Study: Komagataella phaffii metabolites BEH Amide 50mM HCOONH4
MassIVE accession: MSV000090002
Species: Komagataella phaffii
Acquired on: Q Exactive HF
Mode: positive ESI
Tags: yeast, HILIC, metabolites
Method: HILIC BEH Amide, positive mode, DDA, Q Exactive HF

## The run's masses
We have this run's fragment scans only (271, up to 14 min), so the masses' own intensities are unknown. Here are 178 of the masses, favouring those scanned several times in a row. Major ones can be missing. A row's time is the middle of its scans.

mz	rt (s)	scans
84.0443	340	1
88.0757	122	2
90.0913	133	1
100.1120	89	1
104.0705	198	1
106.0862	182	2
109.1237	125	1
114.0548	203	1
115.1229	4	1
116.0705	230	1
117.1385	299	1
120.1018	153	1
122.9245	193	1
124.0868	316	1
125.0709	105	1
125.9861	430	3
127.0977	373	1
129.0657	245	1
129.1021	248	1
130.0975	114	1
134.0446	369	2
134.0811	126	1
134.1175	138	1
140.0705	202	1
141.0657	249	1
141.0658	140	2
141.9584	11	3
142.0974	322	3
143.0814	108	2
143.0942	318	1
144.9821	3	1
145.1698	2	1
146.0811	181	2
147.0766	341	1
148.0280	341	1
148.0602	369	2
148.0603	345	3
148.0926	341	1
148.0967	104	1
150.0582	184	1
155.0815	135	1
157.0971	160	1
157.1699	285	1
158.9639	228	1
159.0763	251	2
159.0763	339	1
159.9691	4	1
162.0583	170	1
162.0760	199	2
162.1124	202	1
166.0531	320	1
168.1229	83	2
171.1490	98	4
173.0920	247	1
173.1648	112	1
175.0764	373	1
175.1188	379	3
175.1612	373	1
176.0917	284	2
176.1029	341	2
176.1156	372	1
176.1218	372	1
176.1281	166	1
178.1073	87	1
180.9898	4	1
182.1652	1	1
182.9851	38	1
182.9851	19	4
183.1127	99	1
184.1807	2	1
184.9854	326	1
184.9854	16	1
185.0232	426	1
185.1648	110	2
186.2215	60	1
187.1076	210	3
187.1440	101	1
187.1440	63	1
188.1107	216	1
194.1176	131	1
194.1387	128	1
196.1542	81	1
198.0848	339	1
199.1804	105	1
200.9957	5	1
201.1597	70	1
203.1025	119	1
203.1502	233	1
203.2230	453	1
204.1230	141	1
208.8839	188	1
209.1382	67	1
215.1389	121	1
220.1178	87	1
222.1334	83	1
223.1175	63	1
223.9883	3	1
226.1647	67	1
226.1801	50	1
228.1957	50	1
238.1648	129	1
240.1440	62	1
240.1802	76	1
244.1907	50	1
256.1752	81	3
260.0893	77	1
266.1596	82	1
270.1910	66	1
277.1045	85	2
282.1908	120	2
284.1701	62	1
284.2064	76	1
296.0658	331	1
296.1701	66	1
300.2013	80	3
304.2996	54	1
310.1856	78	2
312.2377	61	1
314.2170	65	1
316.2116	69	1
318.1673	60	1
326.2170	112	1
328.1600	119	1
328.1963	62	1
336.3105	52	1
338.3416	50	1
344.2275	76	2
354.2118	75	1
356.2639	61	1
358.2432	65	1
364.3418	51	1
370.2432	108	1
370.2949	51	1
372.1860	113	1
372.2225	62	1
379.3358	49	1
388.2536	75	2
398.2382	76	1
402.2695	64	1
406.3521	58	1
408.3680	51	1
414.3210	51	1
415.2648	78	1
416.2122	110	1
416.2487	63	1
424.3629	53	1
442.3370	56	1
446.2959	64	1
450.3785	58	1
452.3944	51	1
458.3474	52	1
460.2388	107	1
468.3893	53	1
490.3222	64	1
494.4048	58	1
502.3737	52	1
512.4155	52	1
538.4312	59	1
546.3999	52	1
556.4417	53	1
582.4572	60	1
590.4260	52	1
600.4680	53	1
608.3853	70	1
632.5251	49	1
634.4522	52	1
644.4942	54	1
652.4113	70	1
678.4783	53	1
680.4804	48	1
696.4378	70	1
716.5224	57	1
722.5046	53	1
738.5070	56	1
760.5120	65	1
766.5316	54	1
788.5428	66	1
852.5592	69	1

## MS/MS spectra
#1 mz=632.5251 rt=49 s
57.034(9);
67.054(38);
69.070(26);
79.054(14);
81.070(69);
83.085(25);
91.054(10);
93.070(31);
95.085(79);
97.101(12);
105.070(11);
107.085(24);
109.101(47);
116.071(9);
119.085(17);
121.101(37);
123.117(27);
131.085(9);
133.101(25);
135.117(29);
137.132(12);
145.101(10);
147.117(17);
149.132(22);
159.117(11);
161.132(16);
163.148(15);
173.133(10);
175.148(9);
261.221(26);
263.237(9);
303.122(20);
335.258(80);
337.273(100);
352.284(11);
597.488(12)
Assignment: Level 3: DG 18:2_18:3 | C39H66O5 | [M+NH4]+. Chain lengths come from the fragments; sn-positions and double-bond positions are open.
Assigned peaks: 597.488 C39H65O4+ loss of H2O + NH3; 352.284 C21H38NO3+; 337.273 C21H37O3+; 335.258 C21H35O3+; 263.237 C18H31O+; 261.221 C18H29O+; 175.148 C13H19+; 173.133 C13H17+; 163.148 C12H19+; 161.132 C12H17+; 159.117 C12H15+; 149.132 C11H17+; 147.117 C11H15+; 145.101 C11H13+; 137.132 C10H17+; 135.117 C10H15+; 133.101 C10H13+; 131.085 C10H11+; 123.117 C9H15+; 121.101 C9H13+; 119.085 C9H11+; 116.071 C5H10NO2+; 109.101 C8H13+; 107.085 C8H11+; 105.070 C8H9+; 97.101 C7H13+; 95.085 C7H11+; 93.070 C7H9+; 91.054 C7H7+; 83.085 C6H11+; 81.070 C6H9+; 79.054 C6H7+; 69.070 C5H9+; 67.054 C5H7+; 57.034 C3H5O+

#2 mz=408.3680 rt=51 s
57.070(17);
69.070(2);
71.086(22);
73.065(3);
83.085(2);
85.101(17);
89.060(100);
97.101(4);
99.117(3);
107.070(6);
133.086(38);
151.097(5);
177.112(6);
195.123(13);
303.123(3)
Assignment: [M+NH4]+ of C22H46O5; a weak lead is 2-[2-[2-(2-tetradecoxyethoxy)ethoxy]ethoxy]ethanol, CCCCCCCCCCCCCCOCCOCCOCCOCCO or something close to it. Estimated probability 0.62. Class: Organooxygen compounds.
Assigned peaks: 195.123 C8H19O5+; 151.097 C6H15O4+; 107.070 C4H11O3+; 85.101 C6H13+; 71.086 C5H11+; 57.070 C4H9+

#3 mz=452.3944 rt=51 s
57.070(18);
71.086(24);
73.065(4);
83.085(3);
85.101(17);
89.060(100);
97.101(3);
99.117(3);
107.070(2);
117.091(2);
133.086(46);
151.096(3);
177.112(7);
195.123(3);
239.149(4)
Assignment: [M+NH4]+ of C24H50O6; a weak lead is CCCCCCCCCCCCCCOCCOCCOCCOCCOCCO or something close to it. Estimated probability 0.54. Class: Organooxygen compounds.
Assigned peaks: 239.149 C10H23O6+; 85.101 C6H13+; 73.065 C4H9O+; 71.086 C5H11+; 57.070 C4H9+

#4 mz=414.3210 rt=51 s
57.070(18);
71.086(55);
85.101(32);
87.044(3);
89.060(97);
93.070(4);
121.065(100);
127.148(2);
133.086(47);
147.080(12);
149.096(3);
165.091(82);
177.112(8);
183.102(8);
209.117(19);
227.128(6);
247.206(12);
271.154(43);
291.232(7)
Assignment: [M+NH4]+ of C23H40O5; a weak lead is nonoxynol 4, CCCCCCCCCc1ccc(OCCOCCOCCOCCO)cc1 or something close to it. Estimated probability 0.51.
Assigned peaks: 271.154 C14H23O5+ loss of C9H21N; 227.128 C12H19O4+ loss of C11H25NO; 209.117 C12H17O3+; 183.102 C10H15O3+; 165.091 C10H13O2+; 147.080 C10H11O+; 121.065 C8H9O+; 93.070 C7H9+; 85.101 C6H13+; 71.086 C5H11+; 57.070 C4H9+

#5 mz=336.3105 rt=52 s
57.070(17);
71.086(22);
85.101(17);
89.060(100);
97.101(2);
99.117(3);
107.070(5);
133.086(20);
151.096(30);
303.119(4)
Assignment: Likely Triethylene Glycol Monododecyl Ether, CCCCCCCCCCCCOCCOCCOCCO or a close isomer (C18H38O4, [M+NH4]+). Estimated probability 0.78. Class: Organooxygen compounds.
Assigned peaks: 151.096 C6H15O4+ loss of C12H27N; 107.070 C4H11O3+; 85.101 C6H13+; 71.086 C5H11+; 57.070 C4H9+

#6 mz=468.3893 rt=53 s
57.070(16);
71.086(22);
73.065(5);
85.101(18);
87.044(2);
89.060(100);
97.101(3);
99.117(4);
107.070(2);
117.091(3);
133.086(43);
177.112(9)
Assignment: [M+NH4]+ of C24H50O7; a weak lead is Hexaethylene glycol monododecyl ether, CCCCCCCCCCCCOCCOCCOCCOCCOCCOCCO or something close to it. Estimated probability 0.57.
Assigned peaks: 99.117 C7H15+; 85.101 C6H13+; 73.065 C4H9O+; 71.086 C5H11+; 57.070 C4H9+

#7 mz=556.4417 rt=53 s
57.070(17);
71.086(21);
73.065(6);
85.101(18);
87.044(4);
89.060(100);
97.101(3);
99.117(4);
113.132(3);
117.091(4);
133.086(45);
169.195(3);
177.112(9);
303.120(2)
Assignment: Likely Octaethylene glycol monododecyl ether, CCCCCCCCCCCCOCCOCCOCCOCCOCCOCCOCCOCCO or a close isomer (C28H58O9, [M+NH4]+). Estimated probability 0.74. Class: Organooxygen compounds.
Assigned peaks: 177.112 C8H17O4+; 133.086 C6H13O3+; 117.091 C6H13O2+; 89.060 C4H9O2+; 87.044 C4H7O2+; 85.101 C6H13+; 73.065 C4H9O+; 71.086 C5H11+; 57.070 C4H9+

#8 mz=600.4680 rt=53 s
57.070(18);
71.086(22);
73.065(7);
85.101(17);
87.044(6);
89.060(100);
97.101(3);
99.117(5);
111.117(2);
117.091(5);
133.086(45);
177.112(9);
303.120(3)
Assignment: Polidocanol, C30H62O10, [M+NH4]+, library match (level 2). SMILES CCCCCCCCCCCCOCCOCCOCCOCCOCCOCCOCCOCCOCCO Chain isomers are possible. Compound class: Organooxygen compounds.
Assigned peaks: 177.112 C8H17O4+; 133.086 C6H13O3+; 117.091 C6H13O2+; 111.117 C8H15+; 99.117 C7H15+; 97.101 C7H13+; 89.060 C4H9O2+; 87.044 C4H7O2+; 85.101 C6H13+; 73.065 C4H9O+; 71.086 C5H11+; 57.070 C4H9+

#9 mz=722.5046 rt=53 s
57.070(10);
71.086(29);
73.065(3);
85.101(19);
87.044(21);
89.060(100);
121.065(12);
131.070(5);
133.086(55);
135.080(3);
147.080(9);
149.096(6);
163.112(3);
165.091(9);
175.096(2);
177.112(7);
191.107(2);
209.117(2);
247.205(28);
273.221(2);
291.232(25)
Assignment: [M+NH4]+ of C37H68O12; a weak lead is CCCCCCCCCc1ccc(OCCOCCOCCOCCOCCOCCOCCOCCOCCOCCOCCO)cc1 or something close to it. Estimated probability 0.53.
Assigned peaks: 291.232 C19H31O2+; 247.205 C17H27O+; 177.112 C8H17O4+; 165.091 C10H13O2+; 149.096 C10H13O+; 147.080 C10H11O+; 133.086 C6H13O3+; 131.070 C6H11O3+; 121.065 C8H9O+; 89.060 C4H9O2+; 87.044 C4H7O2+; 85.101 C6H13+; 71.086 C5H11+; 57.070 C4H9+
Ranked candidates for C37H68O12 [M+NH4]+: CCCCCCCCCc1ccc(OCCOCCOCCOCCOCCOCCOCCOCCOCCOCCOCCO)cc1: 37%; CCCCCCC(C)(C)c1ccc(OCCOCCOCCOCCOCCOCCOCCOCCOCCOCCOCCO)cc1: 11%; CCC(C)CCC(CC)c1ccc(OCCOCCOCCOCCOCCOCCOCCOCCOCCOCCOCCO)cc1: 6%; other: 46%

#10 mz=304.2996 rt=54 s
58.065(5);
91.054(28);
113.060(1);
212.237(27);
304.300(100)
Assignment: Benzododecinium, CCCCCCCCCCCC[N+](C)(C)Cc1ccccc1 or a close isomer (C21H38N, [M]+). Estimated probability 0.97.
Assigned peaks: 304.300 C21H38N+ precursor; 212.237 C14H30N+ loss of C7H8; 91.054 C7H7+; 58.065 C3H8N+

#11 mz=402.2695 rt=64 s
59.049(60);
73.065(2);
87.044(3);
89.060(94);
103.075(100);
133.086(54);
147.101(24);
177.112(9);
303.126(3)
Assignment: [M+NH4]+ of C17H36O9; best candidate, uncertain: COCCOCCOCCOCCOCCOCCOCCOCCO. Estimated probability 0.70. Class: Organooxygen compounds.
Assigned peaks: 177.112 C8H17O4+; 147.101 C7H15O3+; 133.086 C6H13O3+; 103.075 C5H11O2+; 89.060 C4H9O2+; 59.049 C3H7O+
Ranked candidates for C17H36O9 [M+NH4]+: COCCOCCOCCOCCOCCOCCOCCOCCO: 70%; other: 30%

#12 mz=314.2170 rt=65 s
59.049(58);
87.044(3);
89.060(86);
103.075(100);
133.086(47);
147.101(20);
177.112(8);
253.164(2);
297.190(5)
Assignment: [M+NH4]+ of C13H28O7, probably hexaethylene glycol monomethyl ether, COCCOCCOCCOCCOCCOCCO. Estimated probability 0.78. Class: Organooxygen compounds.
Assigned peaks: 297.190 C13H29O7+ loss of NH3; 147.101 C7H15O3+; 133.086 C6H13O3+; 103.075 C5H11O2+; 89.060 C4H9O2+; 59.049 C3H7O+
Ranked candidates for C13H28O7 [M+NH4]+: hexaethylene glycol monomethyl ether, COCCOCCOCCOCCOCCOCCO: 78%; other: 22%

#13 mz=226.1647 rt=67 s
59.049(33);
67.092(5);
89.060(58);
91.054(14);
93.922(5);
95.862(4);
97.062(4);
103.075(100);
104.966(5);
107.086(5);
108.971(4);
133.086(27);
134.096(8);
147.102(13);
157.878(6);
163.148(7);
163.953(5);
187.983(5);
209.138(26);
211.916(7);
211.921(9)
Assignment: [M+NH4]+ of C9H20O5, probably COCCOCCOCCOCCO. Estimated probability 0.79. Class: Organooxygen compounds.
Assigned peaks: 209.138 C9H21O5+ loss of NH3; 147.102 C7H15O3+; 133.086 C6H13O3+; 107.086 C8H11+; 103.075 C5H11O2+; 91.054 C7H7+; 89.060 C4H9O2+; 59.049 C3H7O+
Ranked candidates for C9H20O5 [M+NH4]+: COCCOCCOCCOCCO: 79%; other: 21%

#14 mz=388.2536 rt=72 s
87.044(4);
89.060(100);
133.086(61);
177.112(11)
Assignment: Best structure, with high confidence: Octaethylene glycol, OCCOCCOCCOCCOCCOCCOCCOCCO (C16H34O9, [M+NH4]+). Estimated probability 0.91. Class: Organooxygen compounds.
Assigned peaks: 177.112 C8H17O4+; 133.086 C6H13O3+; 89.060 C4H9O2+
Ranked candidates for C16H34O9 [M+NH4]+: Octaethylene glycol, OCCOCCOCCOCCOCCOCCOCCOCCO: 91%; other: 9%

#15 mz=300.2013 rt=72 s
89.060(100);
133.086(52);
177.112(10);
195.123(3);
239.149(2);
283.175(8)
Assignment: Best structure, with high confidence: Hexaethylene glycol, OCCOCCOCCOCCOCCOCCO (C12H26O7, [M+NH4]+). Estimated probability 0.94. Class: Organooxygen compounds.
Assigned peaks: 283.175 C12H27O7+ loss of NH3; 133.086 C6H13O3+; 89.060 C4H9O2+
Ranked candidates for C12H26O7 [M+NH4]+: Hexaethylene glycol, OCCOCCOCCOCCOCCOCCO: 94%; other: 6%

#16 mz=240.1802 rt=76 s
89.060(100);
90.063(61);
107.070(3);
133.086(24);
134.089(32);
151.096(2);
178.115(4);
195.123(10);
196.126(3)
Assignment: [M+NH4]+ of C10H22O5, probably 3,6,9,12-Tetraoxatetradecan-1-ol, CCOCCOCCOCCOCCO. Some main peaks are unassigned, so the spectrum may be mixed.

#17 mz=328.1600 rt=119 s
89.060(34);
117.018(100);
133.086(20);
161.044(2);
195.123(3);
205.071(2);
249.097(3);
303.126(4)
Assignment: [M+NH4]+ of C12H22O9; best candidate, uncertain: O=C(O)C(=O)OCCOCCOCCOCCOCCO. Estimated probability 0.65. Class: Carboxylic acids and derivatives.
Assigned peaks: 133.086 C6H13O3+ loss of C6H13NO6; 117.018 C4H5O4+; 89.060 C4H9O2+
Ranked candidates for C12H22O9 [M+NH4]+: O=C(O)C(=O)OCCOCCOCCOCCOCCO: 65%; other: 35%

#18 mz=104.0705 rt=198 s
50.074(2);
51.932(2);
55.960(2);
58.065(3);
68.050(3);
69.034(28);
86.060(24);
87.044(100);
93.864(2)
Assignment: [M+H]+ of C4H9NO2, probably gamma-Aminobutyric acid, NCCCC(=O)O. Estimated probability 0.75.
Assigned peaks: 87.044 C4H7O2+ loss of NH3; 86.060 C4H8NO+ loss of H2O; 69.034 C4H5O+ loss of H2O + NH3
Ranked candidates for C4H9NO2 [M+H]+: gamma-Aminobutyric acid, NCCCC(=O)O: 75%; other: 25%

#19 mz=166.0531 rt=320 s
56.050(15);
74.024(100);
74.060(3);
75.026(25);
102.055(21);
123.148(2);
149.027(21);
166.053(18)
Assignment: Methionine sulfoxide, C5H11NO3S, [M+H]+, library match (level 2). SMILES C(CS(C)=O)C(N)C(=O)O A positional isomer or stereoisomer could give the same spectrum. (Organic acids and derivatives / Carboxylic acids and derivatives).
Assigned peaks: 166.053 C5H12NO3S+ precursor; 149.027 C5H9O3S+ loss of NH3; 102.055 C4H8NO2+ loss of CH4OS; 74.060 C3H8NO+ loss of C2H4O2S; 74.024 C2H4NO2+ loss of C3H8OS; 56.050 C3H6N+ loss of C2H6O3S

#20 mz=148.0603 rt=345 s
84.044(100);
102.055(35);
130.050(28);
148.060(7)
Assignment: C5H9NO4, seen as [M+H]+. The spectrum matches glutamic acid, NC(CCC(=O)O)C(=O)O (MSI level 2). No standard was run, so an isomer is possible. Compound class: Organic acids and derivatives > Carboxylic acids and derivatives.
Assigned peaks: 148.060 C5H10NO4+ precursor; 130.050 C5H8NO3+ loss of H2O; 102.055 C4H8NO2+ loss of CH2O2; 84.044 C4H6NO+ loss of CH2O2 + H2O

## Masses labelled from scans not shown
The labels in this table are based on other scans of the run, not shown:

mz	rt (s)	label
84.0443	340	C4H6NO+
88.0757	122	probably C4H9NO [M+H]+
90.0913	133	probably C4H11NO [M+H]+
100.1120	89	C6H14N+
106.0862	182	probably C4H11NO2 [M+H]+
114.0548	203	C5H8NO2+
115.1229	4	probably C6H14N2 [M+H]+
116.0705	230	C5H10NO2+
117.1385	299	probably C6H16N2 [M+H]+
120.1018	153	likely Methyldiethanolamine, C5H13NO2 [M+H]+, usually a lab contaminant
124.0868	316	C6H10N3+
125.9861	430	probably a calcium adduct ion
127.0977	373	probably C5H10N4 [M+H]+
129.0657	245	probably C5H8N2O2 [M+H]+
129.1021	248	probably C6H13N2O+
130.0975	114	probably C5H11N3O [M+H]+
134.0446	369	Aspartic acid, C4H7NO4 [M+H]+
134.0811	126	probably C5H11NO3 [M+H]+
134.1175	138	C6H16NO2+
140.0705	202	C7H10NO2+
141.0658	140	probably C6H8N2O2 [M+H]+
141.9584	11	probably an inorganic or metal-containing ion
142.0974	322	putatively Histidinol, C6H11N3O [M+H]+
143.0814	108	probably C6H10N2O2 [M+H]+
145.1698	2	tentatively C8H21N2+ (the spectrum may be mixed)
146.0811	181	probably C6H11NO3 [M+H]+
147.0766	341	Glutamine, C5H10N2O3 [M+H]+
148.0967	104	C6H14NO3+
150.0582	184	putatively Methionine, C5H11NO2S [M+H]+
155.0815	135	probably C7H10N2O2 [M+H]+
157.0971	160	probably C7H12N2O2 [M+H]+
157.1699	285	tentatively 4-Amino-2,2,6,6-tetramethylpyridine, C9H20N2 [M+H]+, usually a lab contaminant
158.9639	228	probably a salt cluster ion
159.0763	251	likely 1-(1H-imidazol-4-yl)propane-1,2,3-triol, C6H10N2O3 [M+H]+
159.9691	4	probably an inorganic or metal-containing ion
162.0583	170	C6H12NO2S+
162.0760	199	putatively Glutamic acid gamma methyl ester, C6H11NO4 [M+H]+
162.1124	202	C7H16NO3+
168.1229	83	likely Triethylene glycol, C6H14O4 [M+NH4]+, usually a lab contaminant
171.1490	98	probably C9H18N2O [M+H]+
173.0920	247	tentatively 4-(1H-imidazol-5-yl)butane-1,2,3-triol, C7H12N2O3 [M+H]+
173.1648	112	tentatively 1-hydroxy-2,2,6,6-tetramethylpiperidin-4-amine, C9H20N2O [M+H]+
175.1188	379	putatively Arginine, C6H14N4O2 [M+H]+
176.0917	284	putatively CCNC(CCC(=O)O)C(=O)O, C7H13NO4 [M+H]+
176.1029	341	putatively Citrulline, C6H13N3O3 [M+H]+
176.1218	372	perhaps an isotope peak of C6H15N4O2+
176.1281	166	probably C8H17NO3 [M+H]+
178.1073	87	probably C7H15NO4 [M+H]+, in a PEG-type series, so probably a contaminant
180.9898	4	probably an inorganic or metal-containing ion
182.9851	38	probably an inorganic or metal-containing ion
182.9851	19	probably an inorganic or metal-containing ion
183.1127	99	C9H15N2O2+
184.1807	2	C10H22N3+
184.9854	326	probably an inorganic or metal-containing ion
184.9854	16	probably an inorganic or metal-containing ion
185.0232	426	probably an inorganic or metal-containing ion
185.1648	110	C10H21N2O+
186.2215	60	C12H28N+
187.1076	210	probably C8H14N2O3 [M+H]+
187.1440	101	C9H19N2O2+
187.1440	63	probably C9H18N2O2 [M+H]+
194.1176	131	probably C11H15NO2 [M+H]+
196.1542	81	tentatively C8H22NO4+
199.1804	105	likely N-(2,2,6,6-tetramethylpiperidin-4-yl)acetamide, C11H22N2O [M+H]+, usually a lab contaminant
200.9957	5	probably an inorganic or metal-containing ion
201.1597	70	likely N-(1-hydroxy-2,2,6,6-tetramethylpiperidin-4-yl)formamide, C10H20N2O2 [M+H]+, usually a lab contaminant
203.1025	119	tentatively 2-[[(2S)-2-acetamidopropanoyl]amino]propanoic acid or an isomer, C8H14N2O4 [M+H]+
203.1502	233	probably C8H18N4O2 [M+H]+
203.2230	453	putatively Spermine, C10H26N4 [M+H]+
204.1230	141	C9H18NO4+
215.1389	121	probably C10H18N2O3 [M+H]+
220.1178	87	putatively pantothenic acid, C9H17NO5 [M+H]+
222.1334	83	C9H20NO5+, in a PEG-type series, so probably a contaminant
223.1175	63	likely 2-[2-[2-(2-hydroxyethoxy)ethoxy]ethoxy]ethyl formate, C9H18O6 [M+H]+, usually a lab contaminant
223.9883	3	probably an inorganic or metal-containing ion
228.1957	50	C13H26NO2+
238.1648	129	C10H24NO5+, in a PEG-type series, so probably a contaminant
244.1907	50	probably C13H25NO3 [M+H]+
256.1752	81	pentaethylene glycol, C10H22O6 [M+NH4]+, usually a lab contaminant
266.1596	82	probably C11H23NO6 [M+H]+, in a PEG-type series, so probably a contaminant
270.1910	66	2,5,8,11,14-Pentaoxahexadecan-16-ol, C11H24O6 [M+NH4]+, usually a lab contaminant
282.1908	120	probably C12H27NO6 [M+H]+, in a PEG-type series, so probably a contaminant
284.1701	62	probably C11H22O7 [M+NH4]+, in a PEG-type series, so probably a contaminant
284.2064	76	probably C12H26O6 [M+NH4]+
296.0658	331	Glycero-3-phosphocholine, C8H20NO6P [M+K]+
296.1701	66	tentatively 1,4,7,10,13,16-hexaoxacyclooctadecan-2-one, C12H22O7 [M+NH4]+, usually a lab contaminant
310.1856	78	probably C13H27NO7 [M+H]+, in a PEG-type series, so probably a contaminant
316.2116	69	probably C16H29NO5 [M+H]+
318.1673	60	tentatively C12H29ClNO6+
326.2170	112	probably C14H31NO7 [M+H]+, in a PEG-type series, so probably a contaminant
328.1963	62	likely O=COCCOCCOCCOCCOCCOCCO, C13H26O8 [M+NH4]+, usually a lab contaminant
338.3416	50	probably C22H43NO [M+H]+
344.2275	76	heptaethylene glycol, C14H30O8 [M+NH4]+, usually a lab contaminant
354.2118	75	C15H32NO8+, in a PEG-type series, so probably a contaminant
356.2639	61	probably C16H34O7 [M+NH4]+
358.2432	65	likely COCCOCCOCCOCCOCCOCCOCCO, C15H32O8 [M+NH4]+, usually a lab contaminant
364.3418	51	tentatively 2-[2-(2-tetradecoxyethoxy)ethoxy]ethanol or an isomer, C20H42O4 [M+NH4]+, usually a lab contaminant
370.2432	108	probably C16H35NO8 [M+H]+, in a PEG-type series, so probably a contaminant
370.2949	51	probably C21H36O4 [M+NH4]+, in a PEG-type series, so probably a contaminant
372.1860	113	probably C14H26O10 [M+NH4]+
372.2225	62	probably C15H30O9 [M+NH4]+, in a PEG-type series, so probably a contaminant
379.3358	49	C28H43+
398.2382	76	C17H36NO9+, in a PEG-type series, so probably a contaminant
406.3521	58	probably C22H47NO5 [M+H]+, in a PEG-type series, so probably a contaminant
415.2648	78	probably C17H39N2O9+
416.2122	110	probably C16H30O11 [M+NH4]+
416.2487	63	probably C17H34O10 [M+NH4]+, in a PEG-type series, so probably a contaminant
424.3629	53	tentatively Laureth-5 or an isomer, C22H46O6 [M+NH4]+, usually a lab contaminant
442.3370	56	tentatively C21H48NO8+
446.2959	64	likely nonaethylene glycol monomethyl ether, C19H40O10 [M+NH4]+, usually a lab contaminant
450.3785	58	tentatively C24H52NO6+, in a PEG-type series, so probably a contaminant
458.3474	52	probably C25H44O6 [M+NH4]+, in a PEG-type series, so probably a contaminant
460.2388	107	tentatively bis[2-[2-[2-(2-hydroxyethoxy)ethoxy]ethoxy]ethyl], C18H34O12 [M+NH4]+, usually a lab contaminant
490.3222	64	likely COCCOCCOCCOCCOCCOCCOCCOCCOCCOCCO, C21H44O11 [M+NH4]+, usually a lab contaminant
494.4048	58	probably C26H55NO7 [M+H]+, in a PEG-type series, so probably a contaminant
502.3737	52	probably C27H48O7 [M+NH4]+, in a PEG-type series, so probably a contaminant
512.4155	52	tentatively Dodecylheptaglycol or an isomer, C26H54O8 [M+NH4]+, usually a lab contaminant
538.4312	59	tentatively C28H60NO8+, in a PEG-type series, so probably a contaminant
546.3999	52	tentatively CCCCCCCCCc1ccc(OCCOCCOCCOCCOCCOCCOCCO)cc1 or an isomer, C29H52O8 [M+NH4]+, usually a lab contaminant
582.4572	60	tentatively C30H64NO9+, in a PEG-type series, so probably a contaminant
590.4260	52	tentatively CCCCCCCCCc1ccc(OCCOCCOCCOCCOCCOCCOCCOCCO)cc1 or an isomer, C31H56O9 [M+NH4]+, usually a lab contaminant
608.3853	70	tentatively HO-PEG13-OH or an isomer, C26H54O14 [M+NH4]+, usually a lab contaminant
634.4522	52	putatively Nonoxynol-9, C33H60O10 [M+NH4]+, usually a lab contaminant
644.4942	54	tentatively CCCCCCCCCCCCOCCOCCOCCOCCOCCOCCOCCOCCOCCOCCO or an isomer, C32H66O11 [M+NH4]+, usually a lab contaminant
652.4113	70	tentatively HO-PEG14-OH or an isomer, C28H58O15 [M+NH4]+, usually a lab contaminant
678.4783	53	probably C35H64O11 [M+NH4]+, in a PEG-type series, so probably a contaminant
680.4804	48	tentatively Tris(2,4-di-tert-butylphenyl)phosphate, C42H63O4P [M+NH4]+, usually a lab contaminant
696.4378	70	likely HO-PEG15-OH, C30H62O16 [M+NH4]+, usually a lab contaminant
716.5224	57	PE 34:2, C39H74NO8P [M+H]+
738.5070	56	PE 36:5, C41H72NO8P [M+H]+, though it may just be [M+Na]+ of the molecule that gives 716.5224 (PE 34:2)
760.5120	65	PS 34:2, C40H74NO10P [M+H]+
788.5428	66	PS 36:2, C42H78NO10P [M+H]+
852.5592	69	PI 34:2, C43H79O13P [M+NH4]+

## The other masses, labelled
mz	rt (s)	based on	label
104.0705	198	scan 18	likely gamma-Aminobutyric acid, C4H9NO2 [M+H]+
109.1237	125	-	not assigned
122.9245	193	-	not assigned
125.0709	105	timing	probably [M+H-H2O]+ of the molecule that gives 143.0814 (C6H10N2O2)
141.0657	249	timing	probably [M+H-H2O]+ of the molecule that gives 159.0763 (likely 1-(1H-imidazol-4-yl)propane-1,2,3-triol)
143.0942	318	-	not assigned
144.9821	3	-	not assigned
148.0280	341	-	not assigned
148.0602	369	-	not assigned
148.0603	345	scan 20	putatively glutamic acid, C5H9NO4 [M+H]+
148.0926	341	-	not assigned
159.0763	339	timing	probably [M+H-NH3]+ of the molecule that gives 176.1029 (putatively Citrulline)
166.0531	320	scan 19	putatively Methionine sulfoxide, C5H11NO3S [M+H]+
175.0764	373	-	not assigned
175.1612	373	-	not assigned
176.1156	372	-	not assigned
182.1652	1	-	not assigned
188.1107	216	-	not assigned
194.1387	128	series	likely a PEG-type polymer or detergent, one of a series with steps of C2H4O
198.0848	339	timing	probably [M+Na]+ of the molecule that gives 176.1029 (putatively Citrulline)
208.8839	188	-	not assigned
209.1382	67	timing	probably [M+H]+ of the molecule that gives 226.1647 (likely COCCOCCOCCOCCO), usually a lab contaminant
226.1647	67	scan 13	likely COCCOCCOCCOCCO, C9H20O5 [M+NH4]+, usually a lab contaminant
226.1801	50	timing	probably [M+H-H2O]+ of the molecule that gives 244.1907 (C13H25NO3)
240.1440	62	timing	probably [M+NH4]+ of the molecule that gives 223.1175 (C9H18O6), usually a lab contaminant
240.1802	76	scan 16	likely 3,6,9,12-Tetraoxatetradecan-1-ol, C10H22O5 [M+NH4]+ (the spectrum may be mixed), usually a lab contaminant
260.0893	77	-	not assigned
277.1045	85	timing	probably [M+K]+ of the molecule that gives 256.1752 (pentaethylene glycol), usually a lab contaminant
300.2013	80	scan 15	Hexaethylene glycol, C12H26O7 [M+NH4]+, usually a lab contaminant
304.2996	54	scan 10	Benzododecinium or an isomer, C21H38N [M]+, usually a lab contaminant
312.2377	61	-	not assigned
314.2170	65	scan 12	likely hexaethylene glycol monomethyl ether, C13H28O7 [M+NH4]+, usually a lab contaminant
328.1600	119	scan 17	tentatively O=C(O)C(=O)OCCOCCOCCOCCOCCO, C12H22O9 [M+NH4]+, usually a lab contaminant
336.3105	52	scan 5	likely Triethylene Glycol Monododecyl Ether or an isomer, C18H38O4 [M+NH4]+, usually a lab contaminant
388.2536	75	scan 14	Octaethylene glycol, C16H34O9 [M+NH4]+, usually a lab contaminant
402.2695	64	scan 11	tentatively COCCOCCOCCOCCOCCOCCOCCOCCO, C17H36O9 [M+NH4]+, usually a lab contaminant
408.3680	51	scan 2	tentatively 2-[2-[2-(2-tetradecoxyethoxy)ethoxy]ethoxy]ethanol or an isomer, C22H46O5 [M+NH4]+, usually a lab contaminant
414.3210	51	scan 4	tentatively nonoxynol 4 or an isomer, C23H40O5 [M+NH4]+, usually a lab contaminant
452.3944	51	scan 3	tentatively CCCCCCCCCCCCCCOCCOCCOCCOCCOCCO or an isomer, C24H50O6 [M+NH4]+, usually a lab contaminant
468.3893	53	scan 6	tentatively Hexaethylene glycol monododecyl ether or an isomer, C24H50O7 [M+NH4]+, usually a lab contaminant
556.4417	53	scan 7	likely Octaethylene glycol monododecyl ether or an isomer, C28H58O9 [M+NH4]+, usually a lab contaminant
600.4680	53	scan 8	putatively Polidocanol or an isomer, C30H62O10 [M+NH4]+, usually a lab contaminant
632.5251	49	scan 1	DG 18:2_18:3, C39H66O5 [M+NH4]+
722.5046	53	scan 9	tentatively CCCCCCCCCc1ccc(OCCOCCOCCOCCOCCOCCOCCOCCOCCOCCOCCO)cc1 or an isomer, C37H68O12 [M+NH4]+, usually a lab contaminant
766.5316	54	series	likely a PEG-type polymer or detergent, one of a series with steps of C2H4O

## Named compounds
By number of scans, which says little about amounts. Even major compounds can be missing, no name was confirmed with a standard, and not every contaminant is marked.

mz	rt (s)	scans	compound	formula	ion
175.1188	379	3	putatively Arginine	C6H14N4O2	[M+H]+
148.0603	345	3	putatively glutamic acid	C5H9NO4	[M+H]+
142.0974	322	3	putatively Histidinol	C6H11N3O	[M+H]+
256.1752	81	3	pentaethylene glycol, usually a lab contaminant	C10H22O6	[M+NH4]+
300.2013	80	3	Hexaethylene glycol, usually a lab contaminant	C12H26O7	[M+NH4]+
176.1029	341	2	putatively Citrulline	C6H13N3O3	[M+H]+
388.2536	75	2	Octaethylene glycol, usually a lab contaminant	C16H34O9	[M+NH4]+
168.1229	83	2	likely Triethylene glycol, usually a lab contaminant	C6H14O4	[M+NH4]+
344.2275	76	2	heptaethylene glycol, usually a lab contaminant	C14H30O8	[M+NH4]+
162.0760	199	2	putatively Glutamic acid gamma methyl ester	C6H11NO4	[M+H]+
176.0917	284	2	putatively CCNC(CCC(=O)O)C(=O)O	C7H13NO4	[M+H]+
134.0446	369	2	Aspartic acid	C4H7NO4	[M+H]+
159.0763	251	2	likely 1-(1H-imidazol-4-yl)propane-1,2,3-triol	C6H10N2O3	[M+H]+
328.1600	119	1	tentatively O=C(O)C(=O)OCCOCCOCCOCCOCCO, usually a lab contaminant	C12H22O9	[M+NH4]+
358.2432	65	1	likely COCCOCCOCCOCCOCCOCCOCCO, usually a lab contaminant	C15H32O8	[M+NH4]+
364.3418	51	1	tentatively 2-[2-(2-tetradecoxyethoxy)ethoxy]ethanol or an isomer, usually a lab contaminant	C20H42O4	[M+NH4]+
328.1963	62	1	likely O=COCCOCCOCCOCCOCCOCCO, usually a lab contaminant	C13H26O8	[M+NH4]+
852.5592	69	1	PI 34:2	C43H79O13P	[M+NH4]+
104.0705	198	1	likely gamma-Aminobutyric acid	C4H9NO2	[M+H]+
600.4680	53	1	putatively Polidocanol or an isomer, usually a lab contaminant	C30H62O10	[M+NH4]+
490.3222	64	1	likely COCCOCCOCCOCCOCCOCCOCCOCCOCCOCCO, usually a lab contaminant	C21H44O11	[M+NH4]+
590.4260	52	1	tentatively CCCCCCCCCc1ccc(OCCOCCOCCOCCOCCOCCOCCOCCO)cc1 or an isomer, usually a lab contaminant	C31H56O9	[M+NH4]+
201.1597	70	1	likely N-(1-hydroxy-2,2,6,6-tetramethylpiperidin-4-yl)formamide, usually a lab contaminant	C10H20N2O2	[M+H]+
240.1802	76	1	likely 3,6,9,12-Tetraoxatetradecan-1-ol (the spectrum may be mixed), usually a lab contaminant	C10H22O5	[M+NH4]+
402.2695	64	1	tentatively COCCOCCOCCOCCOCCOCCOCCOCCO, usually a lab contaminant	C17H36O9	[M+NH4]+
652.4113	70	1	tentatively HO-PEG14-OH or an isomer, usually a lab contaminant	C28H58O15	[M+NH4]+
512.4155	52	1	tentatively Dodecylheptaglycol or an isomer, usually a lab contaminant	C26H54O8	[M+NH4]+
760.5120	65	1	PS 34:2	C40H74NO10P	[M+H]+
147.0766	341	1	Glutamine	C5H10N2O3	[M+H]+
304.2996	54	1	Benzododecinium or an isomer, usually a lab contaminant	C21H38N	[M]+
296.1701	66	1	tentatively 1,4,7,10,13,16-hexaoxacyclooctadecan-2-one, usually a lab contaminant	C12H22O7	[M+NH4]+
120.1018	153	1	likely Methyldiethanolamine, usually a lab contaminant	C5H13NO2	[M+H]+
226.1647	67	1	likely COCCOCCOCCOCCO, usually a lab contaminant	C9H20O5	[M+NH4]+
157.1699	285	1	tentatively 4-Amino-2,2,6,6-tetramethylpyridine, usually a lab contaminant	C9H20N2	[M+H]+
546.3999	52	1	tentatively CCCCCCCCCc1ccc(OCCOCCOCCOCCOCCOCCOCCO)cc1 or an isomer, usually a lab contaminant	C29H52O8	[M+NH4]+
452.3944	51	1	tentatively CCCCCCCCCCCCCCOCCOCCOCCOCCOCCO or an isomer, usually a lab contaminant	C24H50O6	[M+NH4]+
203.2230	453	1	putatively Spermine	C10H26N4	[M+H]+
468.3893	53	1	tentatively Hexaethylene glycol monododecyl ether or an isomer, usually a lab contaminant	C24H50O7	[M+NH4]+
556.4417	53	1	likely Octaethylene glycol monododecyl ether or an isomer, usually a lab contaminant	C28H58O9	[M+NH4]+
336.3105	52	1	likely Triethylene Glycol Monododecyl Ether or an isomer, usually a lab contaminant	C18H38O4	[M+NH4]+
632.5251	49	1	DG 18:2_18:3	C39H66O5	[M+NH4]+
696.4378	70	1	likely HO-PEG15-OH, usually a lab contaminant	C30H62O16	[M+NH4]+
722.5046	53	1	tentatively CCCCCCCCCc1ccc(OCCOCCOCCOCCOCCOCCOCCOCCOCCOCCOCCO)cc1 or an isomer, usually a lab contaminant	C37H68O12	[M+NH4]+
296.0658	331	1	Glycero-3-phosphocholine	C8H20NO6P	[M+K]+
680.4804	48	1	tentatively Tris(2,4-di-tert-butylphenyl)phosphate, usually a lab contaminant	C42H63O4P	[M+NH4]+
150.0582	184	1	putatively Methionine	C5H11NO2S	[M+H]+
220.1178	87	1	putatively pantothenic acid	C9H17NO5	[M+H]+
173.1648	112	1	tentatively 1-hydroxy-2,2,6,6-tetramethylpiperidin-4-amine	C9H20N2O	[M+H]+
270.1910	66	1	2,5,8,11,14-Pentaoxahexadecan-16-ol, usually a lab contaminant	C11H24O6	[M+NH4]+
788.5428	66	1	PS 36:2	C42H78NO10P	[M+H]+
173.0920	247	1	tentatively 4-(1H-imidazol-5-yl)butane-1,2,3-triol	C7H12N2O3	[M+H]+
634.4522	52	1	putatively Nonoxynol-9, usually a lab contaminant	C33H60O10	[M+NH4]+
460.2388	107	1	tentatively bis[2-[2-[2-(2-hydroxyethoxy)ethoxy]ethoxy]ethyl], usually a lab contaminant	C18H34O12	[M+NH4]+
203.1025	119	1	tentatively 2-[[(2S)-2-acetamidopropanoyl]amino]propanoic acid or an isomer	C8H14N2O4	[M+H]+
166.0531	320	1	putatively Methionine sulfoxide	C5H11NO3S	[M+H]+
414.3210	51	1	tentatively nonoxynol 4 or an isomer, usually a lab contaminant	C23H40O5	[M+NH4]+
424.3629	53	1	tentatively Laureth-5 or an isomer, usually a lab contaminant	C22H46O6	[M+NH4]+
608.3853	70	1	tentatively HO-PEG13-OH or an isomer, usually a lab contaminant	C26H54O14	[M+NH4]+
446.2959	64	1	likely nonaethylene glycol monomethyl ether, usually a lab contaminant	C19H40O10	[M+NH4]+
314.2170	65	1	likely hexaethylene glycol monomethyl ether, usually a lab contaminant	C13H28O7	[M+NH4]+
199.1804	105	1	likely N-(2,2,6,6-tetramethylpiperidin-4-yl)acetamide, usually a lab contaminant	C11H22N2O	[M+H]+
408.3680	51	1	tentatively 2-[2-[2-(2-tetradecoxyethoxy)ethoxy]ethoxy]ethanol or an isomer, usually a lab contaminant	C22H46O5	[M+NH4]+
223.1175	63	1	likely 2-[2-[2-(2-hydroxyethoxy)ethoxy]ethoxy]ethyl formate, usually a lab contaminant	C9H18O6	[M+H]+
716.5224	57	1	PE 34:2	C39H74NO8P	[M+H]+
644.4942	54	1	tentatively CCCCCCCCCCCCOCCOCCOCCOCCOCCOCCOCCOCCOCCOCCO or an isomer, usually a lab contaminant	C32H66O11	[M+NH4]+